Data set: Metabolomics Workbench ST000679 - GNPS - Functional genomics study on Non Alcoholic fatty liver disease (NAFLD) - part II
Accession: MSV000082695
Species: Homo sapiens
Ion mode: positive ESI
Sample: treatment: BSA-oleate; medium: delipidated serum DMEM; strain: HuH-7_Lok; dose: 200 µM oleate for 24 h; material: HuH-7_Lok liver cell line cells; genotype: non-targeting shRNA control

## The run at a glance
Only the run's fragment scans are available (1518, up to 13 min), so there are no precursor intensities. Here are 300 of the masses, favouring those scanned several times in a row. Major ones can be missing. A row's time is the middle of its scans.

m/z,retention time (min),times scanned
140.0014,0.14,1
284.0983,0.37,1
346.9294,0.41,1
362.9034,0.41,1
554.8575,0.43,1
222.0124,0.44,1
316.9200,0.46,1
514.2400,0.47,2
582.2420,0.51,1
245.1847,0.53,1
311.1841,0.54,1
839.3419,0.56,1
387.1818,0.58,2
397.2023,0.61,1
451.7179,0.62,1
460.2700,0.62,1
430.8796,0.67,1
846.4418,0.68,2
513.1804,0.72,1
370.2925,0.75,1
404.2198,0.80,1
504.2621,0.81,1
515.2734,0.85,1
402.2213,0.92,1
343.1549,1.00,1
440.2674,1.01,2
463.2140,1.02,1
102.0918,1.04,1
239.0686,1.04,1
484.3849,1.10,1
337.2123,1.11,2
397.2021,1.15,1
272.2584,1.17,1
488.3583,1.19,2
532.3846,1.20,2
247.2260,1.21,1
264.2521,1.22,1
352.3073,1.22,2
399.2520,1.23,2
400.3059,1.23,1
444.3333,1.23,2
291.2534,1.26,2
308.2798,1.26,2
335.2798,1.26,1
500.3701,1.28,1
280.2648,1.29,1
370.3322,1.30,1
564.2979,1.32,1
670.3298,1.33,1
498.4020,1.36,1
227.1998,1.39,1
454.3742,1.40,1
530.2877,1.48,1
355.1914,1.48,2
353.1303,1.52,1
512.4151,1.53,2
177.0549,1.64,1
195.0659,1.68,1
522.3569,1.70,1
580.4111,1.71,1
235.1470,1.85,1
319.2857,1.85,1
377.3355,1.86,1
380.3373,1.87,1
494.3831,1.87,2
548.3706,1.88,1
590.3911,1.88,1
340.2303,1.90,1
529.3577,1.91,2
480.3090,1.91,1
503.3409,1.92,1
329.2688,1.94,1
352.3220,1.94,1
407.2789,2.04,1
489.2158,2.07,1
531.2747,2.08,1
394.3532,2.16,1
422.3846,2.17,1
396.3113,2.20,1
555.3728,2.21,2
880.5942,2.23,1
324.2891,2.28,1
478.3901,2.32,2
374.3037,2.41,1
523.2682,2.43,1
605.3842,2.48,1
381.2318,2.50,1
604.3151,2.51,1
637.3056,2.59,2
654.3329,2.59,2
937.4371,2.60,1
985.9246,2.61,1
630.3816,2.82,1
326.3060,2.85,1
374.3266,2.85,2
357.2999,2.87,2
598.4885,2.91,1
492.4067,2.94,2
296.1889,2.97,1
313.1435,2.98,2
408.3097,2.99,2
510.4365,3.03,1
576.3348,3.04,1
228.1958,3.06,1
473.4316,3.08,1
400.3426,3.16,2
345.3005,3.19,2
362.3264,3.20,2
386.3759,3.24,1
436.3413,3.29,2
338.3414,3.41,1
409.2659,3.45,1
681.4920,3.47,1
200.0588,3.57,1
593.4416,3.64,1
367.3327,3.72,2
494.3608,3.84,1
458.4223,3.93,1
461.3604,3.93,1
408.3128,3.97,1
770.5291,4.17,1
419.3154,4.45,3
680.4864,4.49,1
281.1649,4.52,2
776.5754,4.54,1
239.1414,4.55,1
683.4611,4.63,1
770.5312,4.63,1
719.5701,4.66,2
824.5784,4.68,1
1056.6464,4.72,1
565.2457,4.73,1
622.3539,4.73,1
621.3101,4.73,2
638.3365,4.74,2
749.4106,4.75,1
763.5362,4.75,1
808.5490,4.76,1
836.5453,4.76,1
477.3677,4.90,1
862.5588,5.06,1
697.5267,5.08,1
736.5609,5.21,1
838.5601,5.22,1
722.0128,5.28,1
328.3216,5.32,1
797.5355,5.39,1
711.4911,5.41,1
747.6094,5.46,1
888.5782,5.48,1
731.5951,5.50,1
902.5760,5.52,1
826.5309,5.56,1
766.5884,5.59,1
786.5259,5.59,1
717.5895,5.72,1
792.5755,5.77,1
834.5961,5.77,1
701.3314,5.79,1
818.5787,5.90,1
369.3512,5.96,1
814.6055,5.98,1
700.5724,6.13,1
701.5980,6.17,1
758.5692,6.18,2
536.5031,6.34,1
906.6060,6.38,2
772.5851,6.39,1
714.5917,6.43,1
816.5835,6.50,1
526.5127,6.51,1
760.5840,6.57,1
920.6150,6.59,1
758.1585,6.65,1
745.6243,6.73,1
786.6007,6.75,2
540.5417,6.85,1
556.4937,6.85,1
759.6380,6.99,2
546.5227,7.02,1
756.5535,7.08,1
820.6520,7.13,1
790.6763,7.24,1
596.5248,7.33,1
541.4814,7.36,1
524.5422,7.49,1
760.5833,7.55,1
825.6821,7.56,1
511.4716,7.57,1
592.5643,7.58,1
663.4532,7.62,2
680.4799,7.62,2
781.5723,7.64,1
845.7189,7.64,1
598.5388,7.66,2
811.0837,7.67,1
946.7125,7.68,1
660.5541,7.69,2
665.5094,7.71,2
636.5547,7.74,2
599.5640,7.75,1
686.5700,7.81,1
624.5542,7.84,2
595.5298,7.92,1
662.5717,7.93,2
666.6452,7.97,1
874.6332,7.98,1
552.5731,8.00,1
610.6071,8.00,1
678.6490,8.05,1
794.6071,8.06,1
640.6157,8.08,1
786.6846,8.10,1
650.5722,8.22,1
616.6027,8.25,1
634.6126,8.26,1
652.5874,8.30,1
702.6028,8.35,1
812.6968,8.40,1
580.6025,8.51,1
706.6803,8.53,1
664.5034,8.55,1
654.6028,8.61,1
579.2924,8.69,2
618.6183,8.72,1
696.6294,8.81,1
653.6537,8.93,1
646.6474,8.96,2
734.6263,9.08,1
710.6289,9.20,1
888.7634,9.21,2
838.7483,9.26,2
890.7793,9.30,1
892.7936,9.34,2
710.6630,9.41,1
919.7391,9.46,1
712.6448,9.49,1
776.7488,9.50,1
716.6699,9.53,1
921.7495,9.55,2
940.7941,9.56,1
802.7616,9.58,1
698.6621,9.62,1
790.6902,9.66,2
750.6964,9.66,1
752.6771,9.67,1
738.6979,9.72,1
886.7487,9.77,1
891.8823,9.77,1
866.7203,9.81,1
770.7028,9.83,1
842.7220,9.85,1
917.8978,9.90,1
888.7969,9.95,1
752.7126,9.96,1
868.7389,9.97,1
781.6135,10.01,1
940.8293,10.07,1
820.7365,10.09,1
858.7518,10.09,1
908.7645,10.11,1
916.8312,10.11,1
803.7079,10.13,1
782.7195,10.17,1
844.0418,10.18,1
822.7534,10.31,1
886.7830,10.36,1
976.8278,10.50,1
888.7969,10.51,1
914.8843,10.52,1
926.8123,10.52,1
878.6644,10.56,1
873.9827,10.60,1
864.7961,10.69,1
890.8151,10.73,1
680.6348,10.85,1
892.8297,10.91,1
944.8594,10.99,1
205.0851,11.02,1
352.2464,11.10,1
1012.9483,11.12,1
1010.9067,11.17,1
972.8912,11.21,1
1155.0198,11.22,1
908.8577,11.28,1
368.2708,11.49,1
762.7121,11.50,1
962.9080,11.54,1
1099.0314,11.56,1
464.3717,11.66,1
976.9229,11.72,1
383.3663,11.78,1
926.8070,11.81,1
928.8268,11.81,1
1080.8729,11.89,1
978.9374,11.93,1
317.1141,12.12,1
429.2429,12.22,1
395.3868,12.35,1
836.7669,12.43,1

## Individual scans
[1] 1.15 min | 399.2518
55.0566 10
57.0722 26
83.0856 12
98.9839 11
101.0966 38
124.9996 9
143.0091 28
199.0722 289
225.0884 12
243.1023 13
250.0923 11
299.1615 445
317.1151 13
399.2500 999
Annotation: [M+H]+, C18H39O7P, CCCCOCCOP(=O)(OCCOCCCC)OCCOCCCC, Tri(butoxyethyl)phosphate [level 2] Alternative with the same formula: CCCCOC(C)OP(=O)(OC(C)OCCCC)OC(C)OCCCC. Compound class: Organic acids and derivatives / Organic phosphoric acids and derivatives.
Annotated peaks:
  83.0856 = C6H11+
  98.9839 = H4O4P+
  101.0966 = C6H13O+
  124.9996 = C2H6O4P+
  143.0091 = C2H8O5P+
  199.0722 = C6H16O5P+
  225.0884 = C8H18O5P+ (loss of C10H22O2)
  299.1615 = C12H28O6P+ (loss of C6H12O)
  399.2500 = C18H40O7P+ (precursor)

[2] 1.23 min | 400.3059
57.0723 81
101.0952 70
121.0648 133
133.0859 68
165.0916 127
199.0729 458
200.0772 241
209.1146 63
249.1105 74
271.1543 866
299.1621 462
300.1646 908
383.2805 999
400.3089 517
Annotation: [M+NH4]+ of C22H38O5; best candidate, uncertain: Triton X-45(n=4), CC(C)(C)CC(C)(C)c1ccc(OCCOCCOCCOCCO)cc1.
Annotated peaks:
  101.0952 = C6H13O+
  121.0648 = C8H9O+
  165.0916 = C10H13O2+
  271.1543 = C14H23O5+ (loss of C8H19N)
  383.2805 = C22H39O5+ (loss of NH3)
  400.3089 = C22H42NO5+ (precursor)
Candidates for C22H38O5 [M+NH4]+, with the chance of each:
  0.61 Triton X-45(n=4), CC(C)(C)CC(C)(C)c1ccc(OCCOCCOCCOCCO)cc1
  0.39 none of these

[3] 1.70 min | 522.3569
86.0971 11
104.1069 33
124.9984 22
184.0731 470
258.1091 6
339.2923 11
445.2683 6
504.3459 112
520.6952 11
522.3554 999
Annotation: Fragments are those of a lysophosphatidylcholine. Mass fits LPC 18:1, C26H52NO7P, as [M+H]+. The chain is known only by its carbons and double bonds.
Annotated peaks:
  104.1069 = C5H14NO+
  184.0731 = C5H15NO4P+
  504.3459 = C26H51NO6P+ (loss of H2O)
  522.3554 = C26H53NO7P+ (precursor)

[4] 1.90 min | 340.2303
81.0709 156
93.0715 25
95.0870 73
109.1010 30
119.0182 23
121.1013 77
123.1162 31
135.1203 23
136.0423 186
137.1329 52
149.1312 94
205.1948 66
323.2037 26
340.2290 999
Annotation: Likely S-[(2E,6E)-farnesyl]-cysteine methyl ester, COC(=O)C(N)CSCC=C(C)CCC=C(C)CCC=C(C)C (C19H33NO2S, [M+H]+). Class: Prenol lipids.
Annotated peaks:
  81.0709 = C6H9+
  109.1010 = C8H13+
  121.1013 = C9H13+
  123.1162 = C9H15+ from *C=C(C)CCC=C(C)C
  136.0423 = C4H10NO2S+ from *SCC(N)C(=O)OC
  137.1329 = C10H17+ from *CC=C(C)CCC=C(C)C
  149.1312 = C11H17+ (loss of C8H17NO2S)
  205.1948 = C15H25+ from *CC=C(C)CCC=C(C)CCC=C(C)C
  323.2037 = C19H31O2S+ (loss of NH3)
  340.2290 = C19H34NO2S+ (precursor)
Candidates for C19H33NO2S [M+H]+, with the chance of each:
  0.75 S-[(2E,6E)-farnesyl]-cysteine methyl ester, COC(=O)C(N)CSCC=C(C)CCC=C(C)CCC=C(C)C
  0.25 none of these

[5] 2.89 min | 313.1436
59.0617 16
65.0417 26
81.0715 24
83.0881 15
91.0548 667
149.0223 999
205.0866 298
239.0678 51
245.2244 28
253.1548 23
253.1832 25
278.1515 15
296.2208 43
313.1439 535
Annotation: Likely Benzyl butyl phthalate, CCCCOC(=O)c1ccccc1C(=O)OCc1ccccc1 or a close isomer (C19H20O4, [M+H]+). Class: Benzene and substituted derivatives.
Annotated peaks:
  91.0548 = C7H7+
  149.0223 = C8H5O3+ (loss of C11H16O)
  205.0866 = C12H13O3+ (loss of C7H8O)
  313.1439 = C19H21O4+ (precursor)
Candidates for C19H20O4 [M+H]+, with the chance of each:
  0.45 Benzyl butyl phthalate, CCCCOC(=O)c1ccccc1C(=O)OCc1ccccc1
  0.55 none of these

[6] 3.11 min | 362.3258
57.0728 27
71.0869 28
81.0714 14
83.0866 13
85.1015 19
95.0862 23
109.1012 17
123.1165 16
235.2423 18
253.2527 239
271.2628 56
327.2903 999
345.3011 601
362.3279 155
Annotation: Likely the lipid MG 17:0 (C20H40O4, [M+NH4]+).
Annotated peaks:
  253.2527 = C17H33O+
  271.2628 = C17H35O2+ (loss of C3H9NO2)
  327.2903 = C20H39O3+ (loss of H2O + NH3)
  345.3011 = C20H41O4+ (loss of NH3)
  362.3279 = C20H44NO4+ (precursor)

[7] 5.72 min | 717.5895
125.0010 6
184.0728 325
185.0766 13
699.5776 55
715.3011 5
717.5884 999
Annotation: Lipid: SM 35:1;O2 (C40H81N2O6P, [M+H]+).
Annotated peaks:
  184.0728 = C5H15NO4P+
  699.5776 = C40H80N2O5P+ (loss of H2O)
  717.5884 = C40H82N2O6P+ (precursor)

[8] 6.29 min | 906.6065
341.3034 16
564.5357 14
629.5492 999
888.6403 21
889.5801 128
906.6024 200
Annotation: Lipid: PI 38:3 (C47H85O13P, [M+NH4]+).
Annotated peaks:
  629.5492 = C41H73O4+
  889.5801 = C47H86O13P+ (loss of NH3)
  906.6024 = C47H89NO13P+ (precursor)

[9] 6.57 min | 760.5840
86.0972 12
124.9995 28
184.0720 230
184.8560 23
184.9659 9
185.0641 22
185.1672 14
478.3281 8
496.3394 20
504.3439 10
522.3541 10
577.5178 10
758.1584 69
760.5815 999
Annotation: Lipid: PC 34:1 (C42H82NO8P, [M+H]+). Only the total of carbons and double bonds is known.
Annotated peaks:
  86.0972 = C5H12N+
  124.9995 = C2H6O4P+
  184.0720 = C5H15NO4P+
  496.3394 = C24H51NO7P+
  504.3439 = C26H51NO6P+
  522.3541 = C26H53NO7P+
  577.5178 = C37H69O4+ (loss of C5H14NO4P)
  760.5815 = C42H83NO8P+ (precursor)

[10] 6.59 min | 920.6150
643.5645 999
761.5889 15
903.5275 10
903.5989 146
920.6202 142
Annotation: Likely the lipid PI 39:3 (C48H87O13P, [M+NH4]+).
Annotated peaks:
  643.5645 = C42H75O4+
  903.5989 = C48H88O13P+ (loss of NH3)
  920.6202 = C48H91NO13P+ (precursor)

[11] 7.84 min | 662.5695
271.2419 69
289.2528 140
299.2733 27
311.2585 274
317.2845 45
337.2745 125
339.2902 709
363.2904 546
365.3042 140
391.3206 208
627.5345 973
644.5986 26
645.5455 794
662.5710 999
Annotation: DG 38:4, C41H72O5, [M+NH4]+; diacylglycerol by its class-specific fragments. Sum composition; the individual chains are not resolved.
Annotated peaks:
  271.2419 = C20H31+
  289.2528 = C20H33O+
  311.2585 = C19H35O3+
  317.2845 = C22H37O+
  337.2745 = C21H37O3+
  339.2902 = C21H39O3+
  363.2904 = C23H39O3+
  365.3042 = C23H41O3+
  391.3206 = C25H43O3+
  627.5345 = C41H71O4+ (loss of H2O + NH3)
  645.5455 = C41H73O5+ (loss of NH3)
  662.5710 = C41H76NO5+ (precursor)

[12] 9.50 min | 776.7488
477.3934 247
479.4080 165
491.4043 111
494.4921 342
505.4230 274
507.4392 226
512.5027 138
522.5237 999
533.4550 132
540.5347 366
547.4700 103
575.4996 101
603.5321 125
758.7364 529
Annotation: Tentatively CCCCCCCCCCCCCC=CC(O)C(COC(=O)CCCCCCCCCCCCCCC)NC(=O)CCCCCCCCCCCCCCC or a related isomer (C50H97NO4, [M+H]+). This scan alone may not settle the call.
Annotated peaks:
  479.4080 = C30H55O4+
  494.4921 = C32H64NO2+
  507.4392 = C32H59O4+
  512.5027 = C32H66NO3+
  522.5237 = C34H68NO2+
  540.5347 = C34H70NO3+
  758.7364 = C50H96NO3+ (loss of H2O)

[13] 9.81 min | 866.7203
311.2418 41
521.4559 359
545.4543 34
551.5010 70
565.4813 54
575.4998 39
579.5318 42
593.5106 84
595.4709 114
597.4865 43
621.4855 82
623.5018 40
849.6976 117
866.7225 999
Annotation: [M+NH4]+ of TG 52:7, C55H92O6 (rule-based lipid annotation). Only the total of carbons and double bonds is known.
Annotated peaks:
  521.4559 = C33H61O4+
  545.4543 = C35H61O4+
  551.5010 = C35H67O4+
  565.4813 = C35H65O5+
  575.4998 = C37H67O4+
  579.5318 = C37H71O4+
  593.5106 = C37H69O5+
  595.4709 = C39H63O4+
  597.4865 = C39H65O4+
  621.4855 = C41H65O4+
  623.5018 = C41H67O4+
  849.6976 = C55H93O6+ (loss of NH3)
  866.7225 = C55H96NO6+ (precursor)

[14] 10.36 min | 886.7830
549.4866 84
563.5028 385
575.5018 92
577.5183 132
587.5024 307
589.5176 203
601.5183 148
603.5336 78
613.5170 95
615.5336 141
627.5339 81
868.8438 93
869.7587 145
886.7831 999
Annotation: triacylglycerol; TG 53:4; C56H100O6; [M+NH4]+.
Annotated peaks:
  549.4866 = C35H65O4+
  563.5028 = C36H67O4+
  575.5018 = C37H67O4+
  577.5183 = C37H69O4+
  587.5024 = C38H67O4+
  589.5176 = C38H69O4+
  601.5183 = C39H69O4+
  603.5336 = C39H71O4+
  613.5170 = C40H69O4+
  615.5336 = C40H71O4+
  627.5339 = C41H71O4+
  869.7587 = C56H101O6+ (loss of NH3)
  886.7831 = C56H104NO6+ (precursor)

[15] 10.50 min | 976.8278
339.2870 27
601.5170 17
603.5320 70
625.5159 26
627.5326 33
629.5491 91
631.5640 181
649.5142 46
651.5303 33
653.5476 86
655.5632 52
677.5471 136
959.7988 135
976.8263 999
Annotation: [M+NH4]+ of TG 60:8, C63H106O6 (rule-based lipid annotation). Sum composition; the individual chains are not resolved.
Annotated peaks:
  339.2870 = C21H39O3+
  601.5170 = C39H69O4+
  603.5320 = C39H71O4+
  625.5159 = C41H69O4+
  627.5326 = C41H71O4+
  629.5491 = C41H73O4+
  631.5640 = C41H75O4+
  649.5142 = C43H69O4+
  651.5303 = C43H71O4+
  653.5476 = C43H73O4+
  655.5632 = C43H75O4+
  677.5471 = C45H73O4+
  959.7988 = C63H107O6+ (loss of NH3)
  976.8263 = C63H110NO6+ (precursor)

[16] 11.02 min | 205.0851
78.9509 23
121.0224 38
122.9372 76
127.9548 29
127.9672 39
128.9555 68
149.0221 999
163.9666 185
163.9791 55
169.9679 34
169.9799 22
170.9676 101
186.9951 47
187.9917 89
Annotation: Likely Monobutyl phthalate, CCCCOC(=O)c1ccccc1C(=O)O or a close isomer (C12H14O4, [M+H-H2O]+). Class: Benzene and substituted derivatives.
Annotated peaks:
  149.0221 = C8H5O3+ (loss of C4H8)
Candidates for C12H14O4 [M+H-H2O]+, with the chance of each:
  0.39 Monobutyl phthalate, CCCCOC(=O)c1ccccc1C(=O)O
  0.61 none of these

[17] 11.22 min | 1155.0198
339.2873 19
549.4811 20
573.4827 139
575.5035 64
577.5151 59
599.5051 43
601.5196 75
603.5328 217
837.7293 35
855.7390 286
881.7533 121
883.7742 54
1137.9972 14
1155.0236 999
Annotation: Tentatively CCCCCC=CCC=CCCCCCCCC(=O)OCC(COC(=O)CCCCCCCC=CCC=CCCCCC)OC(=O)CCCC(CCCCCCCCCCCCC)OC(=O)CCCCCCCCCCCCCCC or a related isomer (C73H132O8, [M+NH4]+).

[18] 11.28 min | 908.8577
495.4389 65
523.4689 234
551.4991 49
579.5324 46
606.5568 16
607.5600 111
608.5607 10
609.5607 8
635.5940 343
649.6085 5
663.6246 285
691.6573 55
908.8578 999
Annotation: Level 3: TG 54:0 | C57H110O6 | [M+NH4]+. Sum composition; the individual chains are not resolved.
Annotated peaks:
  495.4389 = C31H59O4+
  523.4689 = C33H63O4+
  551.4991 = C35H67O4+
  579.5324 = C37H71O4+
  635.5940 = C41H79O4+
  663.6246 = C43H83O4+
  691.6573 = C45H87O4+
  908.8578 = C57H114NO6+ (precursor)

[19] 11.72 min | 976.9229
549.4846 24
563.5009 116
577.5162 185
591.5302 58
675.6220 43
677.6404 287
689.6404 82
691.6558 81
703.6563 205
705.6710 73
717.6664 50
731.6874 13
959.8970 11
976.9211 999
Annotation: triacylglycerol; TG 59:1; C62H118O6; [M+NH4]+. Only the total of carbons and double bonds is known.
Annotated peaks:
  549.4846 = C35H65O4+
  563.5009 = C36H67O4+
  577.5162 = C37H69O4+
  591.5302 = C38H71O4+
  677.6404 = C44H85O4+
  689.6404 = C45H85O4+
  691.6558 = C45H87O4+
  703.6563 = C46H87O4+
  705.6710 = C46H89O4+
  731.6874 = C48H91O4+
  976.9211 = C62H122NO6+ (precursor)

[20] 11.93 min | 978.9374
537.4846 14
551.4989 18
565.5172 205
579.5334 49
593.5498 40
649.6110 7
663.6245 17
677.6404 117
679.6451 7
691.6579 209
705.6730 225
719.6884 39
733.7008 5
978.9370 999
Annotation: triacylglycerol; TG 59:0; C62H120O6; [M+NH4]+.
Annotated peaks:
  551.4989 = C35H67O4+
  565.5172 = C36H69O4+
  579.5334 = C37H71O4+
  593.5498 = C38H73O4+
  663.6245 = C43H83O4+
  677.6404 = C44H85O4+
  691.6579 = C45H87O4+
  705.6730 = C46H89O4+
  719.6884 = C47H91O4+
  978.9370 = C62H124NO6+ (precursor)

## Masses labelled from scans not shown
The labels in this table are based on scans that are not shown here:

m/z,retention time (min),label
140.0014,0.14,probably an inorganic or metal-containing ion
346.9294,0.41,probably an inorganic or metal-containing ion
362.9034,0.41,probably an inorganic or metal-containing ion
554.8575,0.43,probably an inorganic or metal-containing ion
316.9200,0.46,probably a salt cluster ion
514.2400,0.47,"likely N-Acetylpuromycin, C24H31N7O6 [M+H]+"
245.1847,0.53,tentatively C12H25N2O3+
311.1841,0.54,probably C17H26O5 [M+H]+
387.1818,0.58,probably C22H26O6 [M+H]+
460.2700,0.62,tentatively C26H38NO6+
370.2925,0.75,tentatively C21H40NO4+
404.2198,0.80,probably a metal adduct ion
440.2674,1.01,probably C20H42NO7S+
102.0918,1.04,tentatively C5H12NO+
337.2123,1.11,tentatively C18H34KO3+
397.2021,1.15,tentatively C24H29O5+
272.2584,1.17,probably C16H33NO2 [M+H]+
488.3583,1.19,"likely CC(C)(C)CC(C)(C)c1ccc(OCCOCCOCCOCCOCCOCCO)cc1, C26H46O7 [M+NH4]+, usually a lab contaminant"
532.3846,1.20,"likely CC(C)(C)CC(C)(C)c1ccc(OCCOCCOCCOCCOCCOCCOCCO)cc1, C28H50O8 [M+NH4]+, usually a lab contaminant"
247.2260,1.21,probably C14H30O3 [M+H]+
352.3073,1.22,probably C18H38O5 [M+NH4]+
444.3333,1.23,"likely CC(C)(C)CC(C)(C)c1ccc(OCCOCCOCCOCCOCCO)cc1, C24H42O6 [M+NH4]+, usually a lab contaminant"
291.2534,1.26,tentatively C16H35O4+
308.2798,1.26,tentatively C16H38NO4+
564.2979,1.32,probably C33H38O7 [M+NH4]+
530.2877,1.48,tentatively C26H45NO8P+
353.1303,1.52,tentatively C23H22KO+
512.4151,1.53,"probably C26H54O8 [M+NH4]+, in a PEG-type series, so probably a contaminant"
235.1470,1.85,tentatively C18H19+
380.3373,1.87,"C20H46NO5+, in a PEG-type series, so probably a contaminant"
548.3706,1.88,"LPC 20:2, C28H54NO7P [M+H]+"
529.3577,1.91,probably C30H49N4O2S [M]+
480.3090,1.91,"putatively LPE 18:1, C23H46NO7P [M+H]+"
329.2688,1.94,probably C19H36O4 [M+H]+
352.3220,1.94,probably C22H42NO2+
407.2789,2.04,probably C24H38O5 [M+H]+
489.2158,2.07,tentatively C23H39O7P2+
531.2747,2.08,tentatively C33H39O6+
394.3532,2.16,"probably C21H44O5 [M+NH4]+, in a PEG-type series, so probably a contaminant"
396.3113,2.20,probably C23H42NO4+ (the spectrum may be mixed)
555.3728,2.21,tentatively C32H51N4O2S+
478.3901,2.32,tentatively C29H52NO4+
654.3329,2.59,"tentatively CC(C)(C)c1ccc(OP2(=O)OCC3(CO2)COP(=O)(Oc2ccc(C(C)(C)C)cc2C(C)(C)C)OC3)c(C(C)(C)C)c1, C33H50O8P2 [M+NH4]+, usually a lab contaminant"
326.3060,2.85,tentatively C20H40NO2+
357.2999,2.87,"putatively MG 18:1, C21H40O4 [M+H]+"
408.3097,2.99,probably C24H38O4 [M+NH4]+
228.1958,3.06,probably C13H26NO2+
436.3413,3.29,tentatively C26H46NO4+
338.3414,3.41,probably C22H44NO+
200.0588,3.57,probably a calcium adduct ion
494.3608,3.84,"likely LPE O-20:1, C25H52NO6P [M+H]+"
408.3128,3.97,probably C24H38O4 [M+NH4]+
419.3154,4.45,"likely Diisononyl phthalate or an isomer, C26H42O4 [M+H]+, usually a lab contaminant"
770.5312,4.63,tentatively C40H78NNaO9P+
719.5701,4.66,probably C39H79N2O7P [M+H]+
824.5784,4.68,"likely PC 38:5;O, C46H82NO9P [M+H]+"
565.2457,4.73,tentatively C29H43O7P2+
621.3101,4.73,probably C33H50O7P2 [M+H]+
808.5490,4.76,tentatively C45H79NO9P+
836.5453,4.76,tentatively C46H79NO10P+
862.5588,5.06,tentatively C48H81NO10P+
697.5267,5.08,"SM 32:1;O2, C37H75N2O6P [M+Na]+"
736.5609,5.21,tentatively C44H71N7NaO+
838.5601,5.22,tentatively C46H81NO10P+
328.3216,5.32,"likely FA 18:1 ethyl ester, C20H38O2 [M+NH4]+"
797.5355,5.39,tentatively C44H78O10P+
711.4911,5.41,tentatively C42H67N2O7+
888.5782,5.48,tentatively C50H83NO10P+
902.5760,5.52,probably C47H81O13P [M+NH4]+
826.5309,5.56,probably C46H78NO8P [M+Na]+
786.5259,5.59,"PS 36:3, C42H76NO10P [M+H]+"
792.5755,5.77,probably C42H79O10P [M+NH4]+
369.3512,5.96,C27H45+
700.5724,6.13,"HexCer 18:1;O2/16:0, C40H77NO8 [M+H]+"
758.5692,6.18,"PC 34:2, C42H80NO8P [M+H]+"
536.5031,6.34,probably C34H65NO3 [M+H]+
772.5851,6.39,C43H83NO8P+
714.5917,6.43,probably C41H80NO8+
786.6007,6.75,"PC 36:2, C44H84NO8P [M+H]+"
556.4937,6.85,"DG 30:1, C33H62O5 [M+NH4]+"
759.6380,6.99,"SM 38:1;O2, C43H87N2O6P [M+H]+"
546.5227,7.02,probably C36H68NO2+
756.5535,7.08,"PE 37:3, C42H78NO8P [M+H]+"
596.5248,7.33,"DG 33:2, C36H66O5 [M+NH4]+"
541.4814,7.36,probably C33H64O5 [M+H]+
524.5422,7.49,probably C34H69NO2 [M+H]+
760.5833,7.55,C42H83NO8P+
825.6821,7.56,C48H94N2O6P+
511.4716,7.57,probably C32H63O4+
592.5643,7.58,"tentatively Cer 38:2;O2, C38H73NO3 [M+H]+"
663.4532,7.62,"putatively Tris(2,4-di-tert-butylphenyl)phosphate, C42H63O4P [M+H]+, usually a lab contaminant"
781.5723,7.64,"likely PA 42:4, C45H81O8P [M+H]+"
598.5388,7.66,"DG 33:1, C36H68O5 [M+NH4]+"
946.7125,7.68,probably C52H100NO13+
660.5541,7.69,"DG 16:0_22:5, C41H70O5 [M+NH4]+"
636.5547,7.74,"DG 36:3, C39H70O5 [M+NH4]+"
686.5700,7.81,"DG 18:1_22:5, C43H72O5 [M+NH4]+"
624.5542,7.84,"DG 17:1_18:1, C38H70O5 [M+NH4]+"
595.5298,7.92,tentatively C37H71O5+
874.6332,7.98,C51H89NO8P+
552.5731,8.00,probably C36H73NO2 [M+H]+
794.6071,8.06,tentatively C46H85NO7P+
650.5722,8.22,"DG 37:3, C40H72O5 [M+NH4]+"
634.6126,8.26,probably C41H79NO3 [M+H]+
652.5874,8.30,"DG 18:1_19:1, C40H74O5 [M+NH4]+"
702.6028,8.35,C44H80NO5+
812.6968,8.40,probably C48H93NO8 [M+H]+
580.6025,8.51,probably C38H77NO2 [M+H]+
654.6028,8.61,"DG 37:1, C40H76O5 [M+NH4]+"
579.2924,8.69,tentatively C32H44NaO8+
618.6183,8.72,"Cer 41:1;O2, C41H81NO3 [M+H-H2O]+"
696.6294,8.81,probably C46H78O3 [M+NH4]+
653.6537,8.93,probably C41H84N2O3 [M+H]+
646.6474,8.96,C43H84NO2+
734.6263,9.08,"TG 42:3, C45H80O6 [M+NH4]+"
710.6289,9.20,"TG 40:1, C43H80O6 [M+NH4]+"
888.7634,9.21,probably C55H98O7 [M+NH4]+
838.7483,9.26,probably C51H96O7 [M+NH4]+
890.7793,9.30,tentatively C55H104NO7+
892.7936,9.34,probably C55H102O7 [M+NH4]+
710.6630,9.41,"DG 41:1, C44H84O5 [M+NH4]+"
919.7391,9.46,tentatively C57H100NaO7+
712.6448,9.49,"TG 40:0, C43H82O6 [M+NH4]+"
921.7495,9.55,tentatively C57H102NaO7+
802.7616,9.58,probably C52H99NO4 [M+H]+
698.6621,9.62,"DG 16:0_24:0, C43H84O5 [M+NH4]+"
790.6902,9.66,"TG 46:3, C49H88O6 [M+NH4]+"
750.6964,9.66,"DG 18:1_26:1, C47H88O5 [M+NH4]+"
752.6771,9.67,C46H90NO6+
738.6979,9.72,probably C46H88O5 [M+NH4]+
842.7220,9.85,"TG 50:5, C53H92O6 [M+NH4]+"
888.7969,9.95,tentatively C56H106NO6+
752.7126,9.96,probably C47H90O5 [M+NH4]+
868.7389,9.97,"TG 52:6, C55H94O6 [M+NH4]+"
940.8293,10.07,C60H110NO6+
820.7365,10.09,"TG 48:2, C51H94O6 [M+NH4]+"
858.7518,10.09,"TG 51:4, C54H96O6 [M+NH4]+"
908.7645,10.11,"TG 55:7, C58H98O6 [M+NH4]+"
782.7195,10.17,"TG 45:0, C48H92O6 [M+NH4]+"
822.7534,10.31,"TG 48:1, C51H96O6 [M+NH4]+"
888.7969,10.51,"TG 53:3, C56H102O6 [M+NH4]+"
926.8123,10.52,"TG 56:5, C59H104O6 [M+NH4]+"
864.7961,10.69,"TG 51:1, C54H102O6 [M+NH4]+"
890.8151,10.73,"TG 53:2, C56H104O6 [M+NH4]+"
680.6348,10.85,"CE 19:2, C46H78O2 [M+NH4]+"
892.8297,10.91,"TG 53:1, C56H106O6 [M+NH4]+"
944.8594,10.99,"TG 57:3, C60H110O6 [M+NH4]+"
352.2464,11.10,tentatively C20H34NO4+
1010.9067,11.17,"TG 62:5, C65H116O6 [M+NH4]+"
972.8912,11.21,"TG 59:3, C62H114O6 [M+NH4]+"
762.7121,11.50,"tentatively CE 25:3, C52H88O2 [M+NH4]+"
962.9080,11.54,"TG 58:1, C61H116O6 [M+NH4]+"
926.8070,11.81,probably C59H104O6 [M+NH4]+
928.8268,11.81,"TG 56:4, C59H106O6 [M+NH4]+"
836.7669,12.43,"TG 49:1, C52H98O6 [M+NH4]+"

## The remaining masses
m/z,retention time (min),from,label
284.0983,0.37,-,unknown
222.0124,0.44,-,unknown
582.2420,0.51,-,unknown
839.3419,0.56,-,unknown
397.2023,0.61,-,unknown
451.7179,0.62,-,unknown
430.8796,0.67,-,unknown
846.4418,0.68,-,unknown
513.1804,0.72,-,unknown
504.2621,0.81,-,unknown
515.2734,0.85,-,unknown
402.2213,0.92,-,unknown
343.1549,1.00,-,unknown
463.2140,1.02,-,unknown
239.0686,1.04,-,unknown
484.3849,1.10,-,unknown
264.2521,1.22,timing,probably [M+NH4]+ of the molecule that gives 247.2260 (C14H30O3)
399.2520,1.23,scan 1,"putatively Tri(butoxyethyl)phosphate or an isomer, C18H39O7P [M+H]+, usually a lab contaminant"
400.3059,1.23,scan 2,"tentatively Triton X-45(n=4), C22H38O5 [M+NH4]+, usually a lab contaminant"
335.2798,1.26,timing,probably [M+H]+ of the molecule that gives 352.3073 (C18H38O5)
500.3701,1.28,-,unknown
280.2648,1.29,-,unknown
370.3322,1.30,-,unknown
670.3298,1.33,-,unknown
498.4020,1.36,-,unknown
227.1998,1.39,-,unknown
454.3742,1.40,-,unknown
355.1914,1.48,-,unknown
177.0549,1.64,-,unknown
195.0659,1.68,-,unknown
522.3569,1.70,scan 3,"LPC 18:1, C26H52NO7P [M+H]+"
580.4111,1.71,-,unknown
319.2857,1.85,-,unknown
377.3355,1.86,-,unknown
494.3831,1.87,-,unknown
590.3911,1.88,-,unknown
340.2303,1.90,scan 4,"likely S-[(2E,6E)-farnesyl]-cysteine methyl ester, C19H33NO2S [M+H]+"
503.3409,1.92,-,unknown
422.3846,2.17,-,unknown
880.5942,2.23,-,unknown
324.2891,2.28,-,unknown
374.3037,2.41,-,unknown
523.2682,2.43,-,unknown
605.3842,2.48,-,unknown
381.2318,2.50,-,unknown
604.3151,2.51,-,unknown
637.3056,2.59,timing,"probably [M+H]+ of the molecule that gives 654.3329 (C33H50O8P2), usually a lab contaminant"
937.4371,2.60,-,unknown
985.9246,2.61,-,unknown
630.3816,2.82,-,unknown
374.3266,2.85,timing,probably [M+NH4]+ of the molecule that gives 357.2999 (putatively MG 18:1)
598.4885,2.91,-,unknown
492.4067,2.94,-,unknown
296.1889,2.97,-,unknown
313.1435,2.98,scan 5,"likely Benzyl butyl phthalate or an isomer, C19H20O4 [M+H]+, usually a lab contaminant"
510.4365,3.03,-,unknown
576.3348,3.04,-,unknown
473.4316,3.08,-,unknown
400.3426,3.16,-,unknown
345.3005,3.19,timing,probably [M+H]+ of the molecule that gives 362.3264 (likely MG 17:0)
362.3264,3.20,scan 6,"likely MG 17:0, C20H40O4 [M+NH4]+"
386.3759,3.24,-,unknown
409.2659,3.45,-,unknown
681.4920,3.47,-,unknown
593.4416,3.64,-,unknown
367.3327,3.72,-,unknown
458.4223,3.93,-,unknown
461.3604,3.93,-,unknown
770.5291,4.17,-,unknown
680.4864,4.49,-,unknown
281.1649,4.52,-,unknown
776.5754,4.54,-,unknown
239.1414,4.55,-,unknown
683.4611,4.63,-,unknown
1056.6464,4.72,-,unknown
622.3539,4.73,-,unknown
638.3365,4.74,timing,probably [M+NH4]+ of the molecule that gives 621.3101 (C33H50O7P2)
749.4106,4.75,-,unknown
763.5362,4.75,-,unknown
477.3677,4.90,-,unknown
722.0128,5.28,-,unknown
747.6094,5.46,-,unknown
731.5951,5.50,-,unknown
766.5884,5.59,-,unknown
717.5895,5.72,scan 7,"SM 35:1;O2, C40H81N2O6P [M+H]+"
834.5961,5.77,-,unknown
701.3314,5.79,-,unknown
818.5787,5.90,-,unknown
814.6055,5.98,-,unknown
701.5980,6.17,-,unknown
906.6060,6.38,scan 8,"PI 38:3, C47H85O13P [M+NH4]+"
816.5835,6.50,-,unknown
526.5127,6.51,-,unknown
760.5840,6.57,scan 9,"PC 34:1, C42H82NO8P [M+H]+"
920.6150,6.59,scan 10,"likely PI 39:3, C48H87O13P [M+NH4]+"
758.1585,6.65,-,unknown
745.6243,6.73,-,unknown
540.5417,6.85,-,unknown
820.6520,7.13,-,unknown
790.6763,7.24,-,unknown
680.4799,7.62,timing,"probably [M+NH4]+ of the molecule that gives 663.4532 (putatively Tris(2,4-di-tert-butylphenyl)phosphate), usually a lab contaminant"
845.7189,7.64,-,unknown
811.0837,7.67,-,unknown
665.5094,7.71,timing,probably [M+Na]+ of the molecule that gives 660.5541 (DG 16:0_22:5)
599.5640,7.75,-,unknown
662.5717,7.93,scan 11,"DG 38:4, C41H72O5 [M+NH4]+"
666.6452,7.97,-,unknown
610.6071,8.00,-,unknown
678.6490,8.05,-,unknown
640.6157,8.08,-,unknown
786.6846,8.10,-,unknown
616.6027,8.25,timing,probably [M+H-H2O]+ of the molecule that gives 634.6126 (C41H79NO3)
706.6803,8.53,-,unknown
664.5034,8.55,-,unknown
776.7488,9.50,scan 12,"tentatively CCCCCCCCCCCCCC=CC(O)C(COC(=O)CCCCCCCCCCCCCCC)NC(=O)CCCCCCCCCCCCCCC or an isomer, C50H97NO4 [M+H]+"
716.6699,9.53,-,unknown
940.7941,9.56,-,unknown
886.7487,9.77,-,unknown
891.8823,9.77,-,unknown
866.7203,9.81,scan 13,"TG 52:7, C55H92O6 [M+NH4]+"
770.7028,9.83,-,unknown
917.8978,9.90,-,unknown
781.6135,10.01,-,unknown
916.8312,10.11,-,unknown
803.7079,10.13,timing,probably [M+H]+ of the molecule that gives 820.7365 (TG 48:2)
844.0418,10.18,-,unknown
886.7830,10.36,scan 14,"TG 53:4, C56H100O6 [M+NH4]+"
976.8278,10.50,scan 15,"TG 60:8, C63H106O6 [M+NH4]+"
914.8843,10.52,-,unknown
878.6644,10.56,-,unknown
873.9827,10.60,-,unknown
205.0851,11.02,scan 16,"likely Monobutyl phthalate or an isomer, C12H14O4 [M+H-H2O]+, usually a lab contaminant"
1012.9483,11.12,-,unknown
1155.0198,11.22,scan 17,"tentatively CCCCCC=CCC=CCCCCCCCC(=O)OCC(COC(=O)CCCCCCCC=CCC=CCCCCC)OC(=O)CCCC(CCCCCCCCCCCCC)OC(=O)CCCCCCCCCCCCCCC or an isomer, C73H132O8 [M+NH4]+"
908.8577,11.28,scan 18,"TG 54:0, C57H110O6 [M+NH4]+"
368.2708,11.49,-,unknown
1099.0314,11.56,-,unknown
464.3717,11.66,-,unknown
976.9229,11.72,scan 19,"TG 59:1, C62H118O6 [M+NH4]+"
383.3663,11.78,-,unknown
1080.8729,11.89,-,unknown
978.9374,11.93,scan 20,"TG 59:0, C62H120O6 [M+NH4]+"
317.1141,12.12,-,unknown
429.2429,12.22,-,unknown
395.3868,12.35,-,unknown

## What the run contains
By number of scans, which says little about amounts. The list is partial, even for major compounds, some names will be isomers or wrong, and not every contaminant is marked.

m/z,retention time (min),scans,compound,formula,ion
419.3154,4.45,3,"likely Diisononyl phthalate or an isomer, usually a lab contaminant",C26H42O4,[M+H]+
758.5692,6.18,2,PC 34:2,C42H80NO8P,[M+H]+
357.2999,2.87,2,putatively MG 18:1,C21H40O4,[M+H]+
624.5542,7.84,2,DG 17:1_18:1,C38H70O5,[M+NH4]+
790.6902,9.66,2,TG 46:3,C49H88O6,[M+NH4]+
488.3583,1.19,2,"likely CC(C)(C)CC(C)(C)c1ccc(OCCOCCOCCOCCOCCOCCO)cc1, usually a lab contaminant",C26H46O7,[M+NH4]+
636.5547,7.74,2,DG 36:3,C39H70O5,[M+NH4]+
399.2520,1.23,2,"putatively Tri(butoxyethyl)phosphate or an isomer, usually a lab contaminant",C18H39O7P,[M+H]+
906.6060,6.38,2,PI 38:3,C47H85O13P,[M+NH4]+
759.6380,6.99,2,SM 38:1;O2,C43H87N2O6P,[M+H]+
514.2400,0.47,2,likely N-Acetylpuromycin,C24H31N7O6,[M+H]+
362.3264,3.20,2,likely MG 17:0,C20H40O4,[M+NH4]+
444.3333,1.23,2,"likely CC(C)(C)CC(C)(C)c1ccc(OCCOCCOCCOCCOCCO)cc1, usually a lab contaminant",C24H42O6,[M+NH4]+
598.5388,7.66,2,DG 33:1,C36H68O5,[M+NH4]+
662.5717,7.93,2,DG 38:4,C41H72O5,[M+NH4]+
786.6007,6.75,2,PC 36:2,C44H84NO8P,[M+H]+
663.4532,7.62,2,"putatively Tris(2,4-di-tert-butylphenyl)phosphate, usually a lab contaminant",C42H63O4P,[M+H]+
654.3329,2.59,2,"tentatively CC(C)(C)c1ccc(OP2(=O)OCC3(CO2)COP(=O)(Oc2ccc(C(C)(C)C)cc2C(C)(C)C)OC3)c(C(C)(C)C)c1, usually a lab contaminant",C33H50O8P2,[M+NH4]+
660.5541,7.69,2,DG 16:0_22:5,C41H70O5,[M+NH4]+
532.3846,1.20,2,"likely CC(C)(C)CC(C)(C)c1ccc(OCCOCCOCCOCCOCCOCCOCCO)cc1, usually a lab contaminant",C28H50O8,[M+NH4]+
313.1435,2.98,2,"likely Benzyl butyl phthalate or an isomer, usually a lab contaminant",C19H20O4,[M+H]+
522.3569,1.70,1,LPC 18:1,C26H52NO7P,[M+H]+
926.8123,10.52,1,TG 56:5,C59H104O6,[M+NH4]+
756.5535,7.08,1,PE 37:3,C42H78NO8P,[M+H]+
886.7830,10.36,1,TG 53:4,C56H100O6,[M+NH4]+
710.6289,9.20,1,TG 40:1,C43H80O6,[M+NH4]+
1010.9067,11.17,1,TG 62:5,C65H116O6,[M+NH4]+
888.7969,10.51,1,TG 53:3,C56H102O6,[M+NH4]+
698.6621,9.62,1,DG 16:0_24:0,C43H84O5,[M+NH4]+
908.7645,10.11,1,TG 55:7,C58H98O6,[M+NH4]+
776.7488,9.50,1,tentatively CCCCCCCCCCCCCC=CC(O)C(COC(=O)CCCCCCCCCCCCCCC)NC(=O)CCCCCCCCCCCCCCC or an isomer,C50H97NO4,[M+H]+
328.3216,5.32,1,likely FA 18:1 ethyl ester,C20H38O2,[M+NH4]+
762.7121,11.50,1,tentatively CE 25:3,C52H88O2,[M+NH4]+
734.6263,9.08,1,TG 42:3,C45H80O6,[M+NH4]+
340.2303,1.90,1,"likely S-[(2E,6E)-farnesyl]-cysteine methyl ester",C19H33NO2S,[M+H]+
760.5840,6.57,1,PC 34:1,C42H82NO8P,[M+H]+
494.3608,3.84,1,likely LPE O-20:1,C25H52NO6P,[M+H]+
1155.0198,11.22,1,tentatively CCCCCC=CCC=CCCCCCCCC(=O)OCC(COC(=O)CCCCCCCC=CCC=CCCCCC)OC(=O)CCCC(CCCCCCCCCCCCC)OC(=O)CCCCCCCCCCCCCCC or an isomer,C73H132O8,[M+NH4]+
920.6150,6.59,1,likely PI 39:3,C48H87O13P,[M+NH4]+
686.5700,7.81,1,DG 18:1_22:5,C43H72O5,[M+NH4]+
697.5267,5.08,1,SM 32:1;O2,C37H75N2O6P,[M+Na]+
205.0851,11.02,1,"likely Monobutyl phthalate or an isomer, usually a lab contaminant",C12H14O4,[M+H-H2O]+
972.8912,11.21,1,TG 59:3,C62H114O6,[M+NH4]+
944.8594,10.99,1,TG 57:3,C60H110O6,[M+NH4]+
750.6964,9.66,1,DG 18:1_26:1,C47H88O5,[M+NH4]+
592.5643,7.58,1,tentatively Cer 38:2;O2,C38H73NO3,[M+H]+
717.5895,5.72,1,SM 35:1;O2,C40H81N2O6P,[M+H]+
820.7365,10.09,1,TG 48:2,C51H94O6,[M+NH4]+
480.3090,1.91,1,putatively LPE 18:1,C23H46NO7P,[M+H]+
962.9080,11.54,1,TG 58:1,C61H116O6,[M+NH4]+
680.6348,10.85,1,CE 19:2,C46H78O2,[M+NH4]+
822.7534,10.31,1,TG 48:1,C51H96O6,[M+NH4]+
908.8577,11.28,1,TG 54:0,C57H110O6,[M+NH4]+
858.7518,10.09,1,TG 51:4,C54H96O6,[M+NH4]+
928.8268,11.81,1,TG 56:4,C59H106O6,[M+NH4]+
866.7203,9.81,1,TG 52:7,C55H92O6,[M+NH4]+
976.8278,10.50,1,TG 60:8,C63H106O6,[M+NH4]+
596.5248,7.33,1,DG 33:2,C36H66O5,[M+NH4]+
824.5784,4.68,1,likely PC 38:5;O,C46H82NO9P,[M+H]+
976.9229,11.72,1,TG 59:1,C62H118O6,[M+NH4]+
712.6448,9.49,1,TG 40:0,C43H82O6,[M+NH4]+
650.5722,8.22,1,DG 37:3,C40H72O5,[M+NH4]+
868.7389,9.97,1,TG 52:6,C55H94O6,[M+NH4]+
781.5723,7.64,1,likely PA 42:4,C45H81O8P,[M+H]+
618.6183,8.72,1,Cer 41:1;O2,C41H81NO3,[M+H-H2O]+
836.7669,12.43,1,TG 49:1,C52H98O6,[M+NH4]+
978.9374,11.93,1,TG 59:0,C62H120O6,[M+NH4]+
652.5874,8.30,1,DG 18:1_19:1,C40H74O5,[M+NH4]+
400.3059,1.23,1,"tentatively Triton X-45(n=4), usually a lab contaminant",C22H38O5,[M+NH4]+
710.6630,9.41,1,DG 41:1,C44H84O5,[M+NH4]+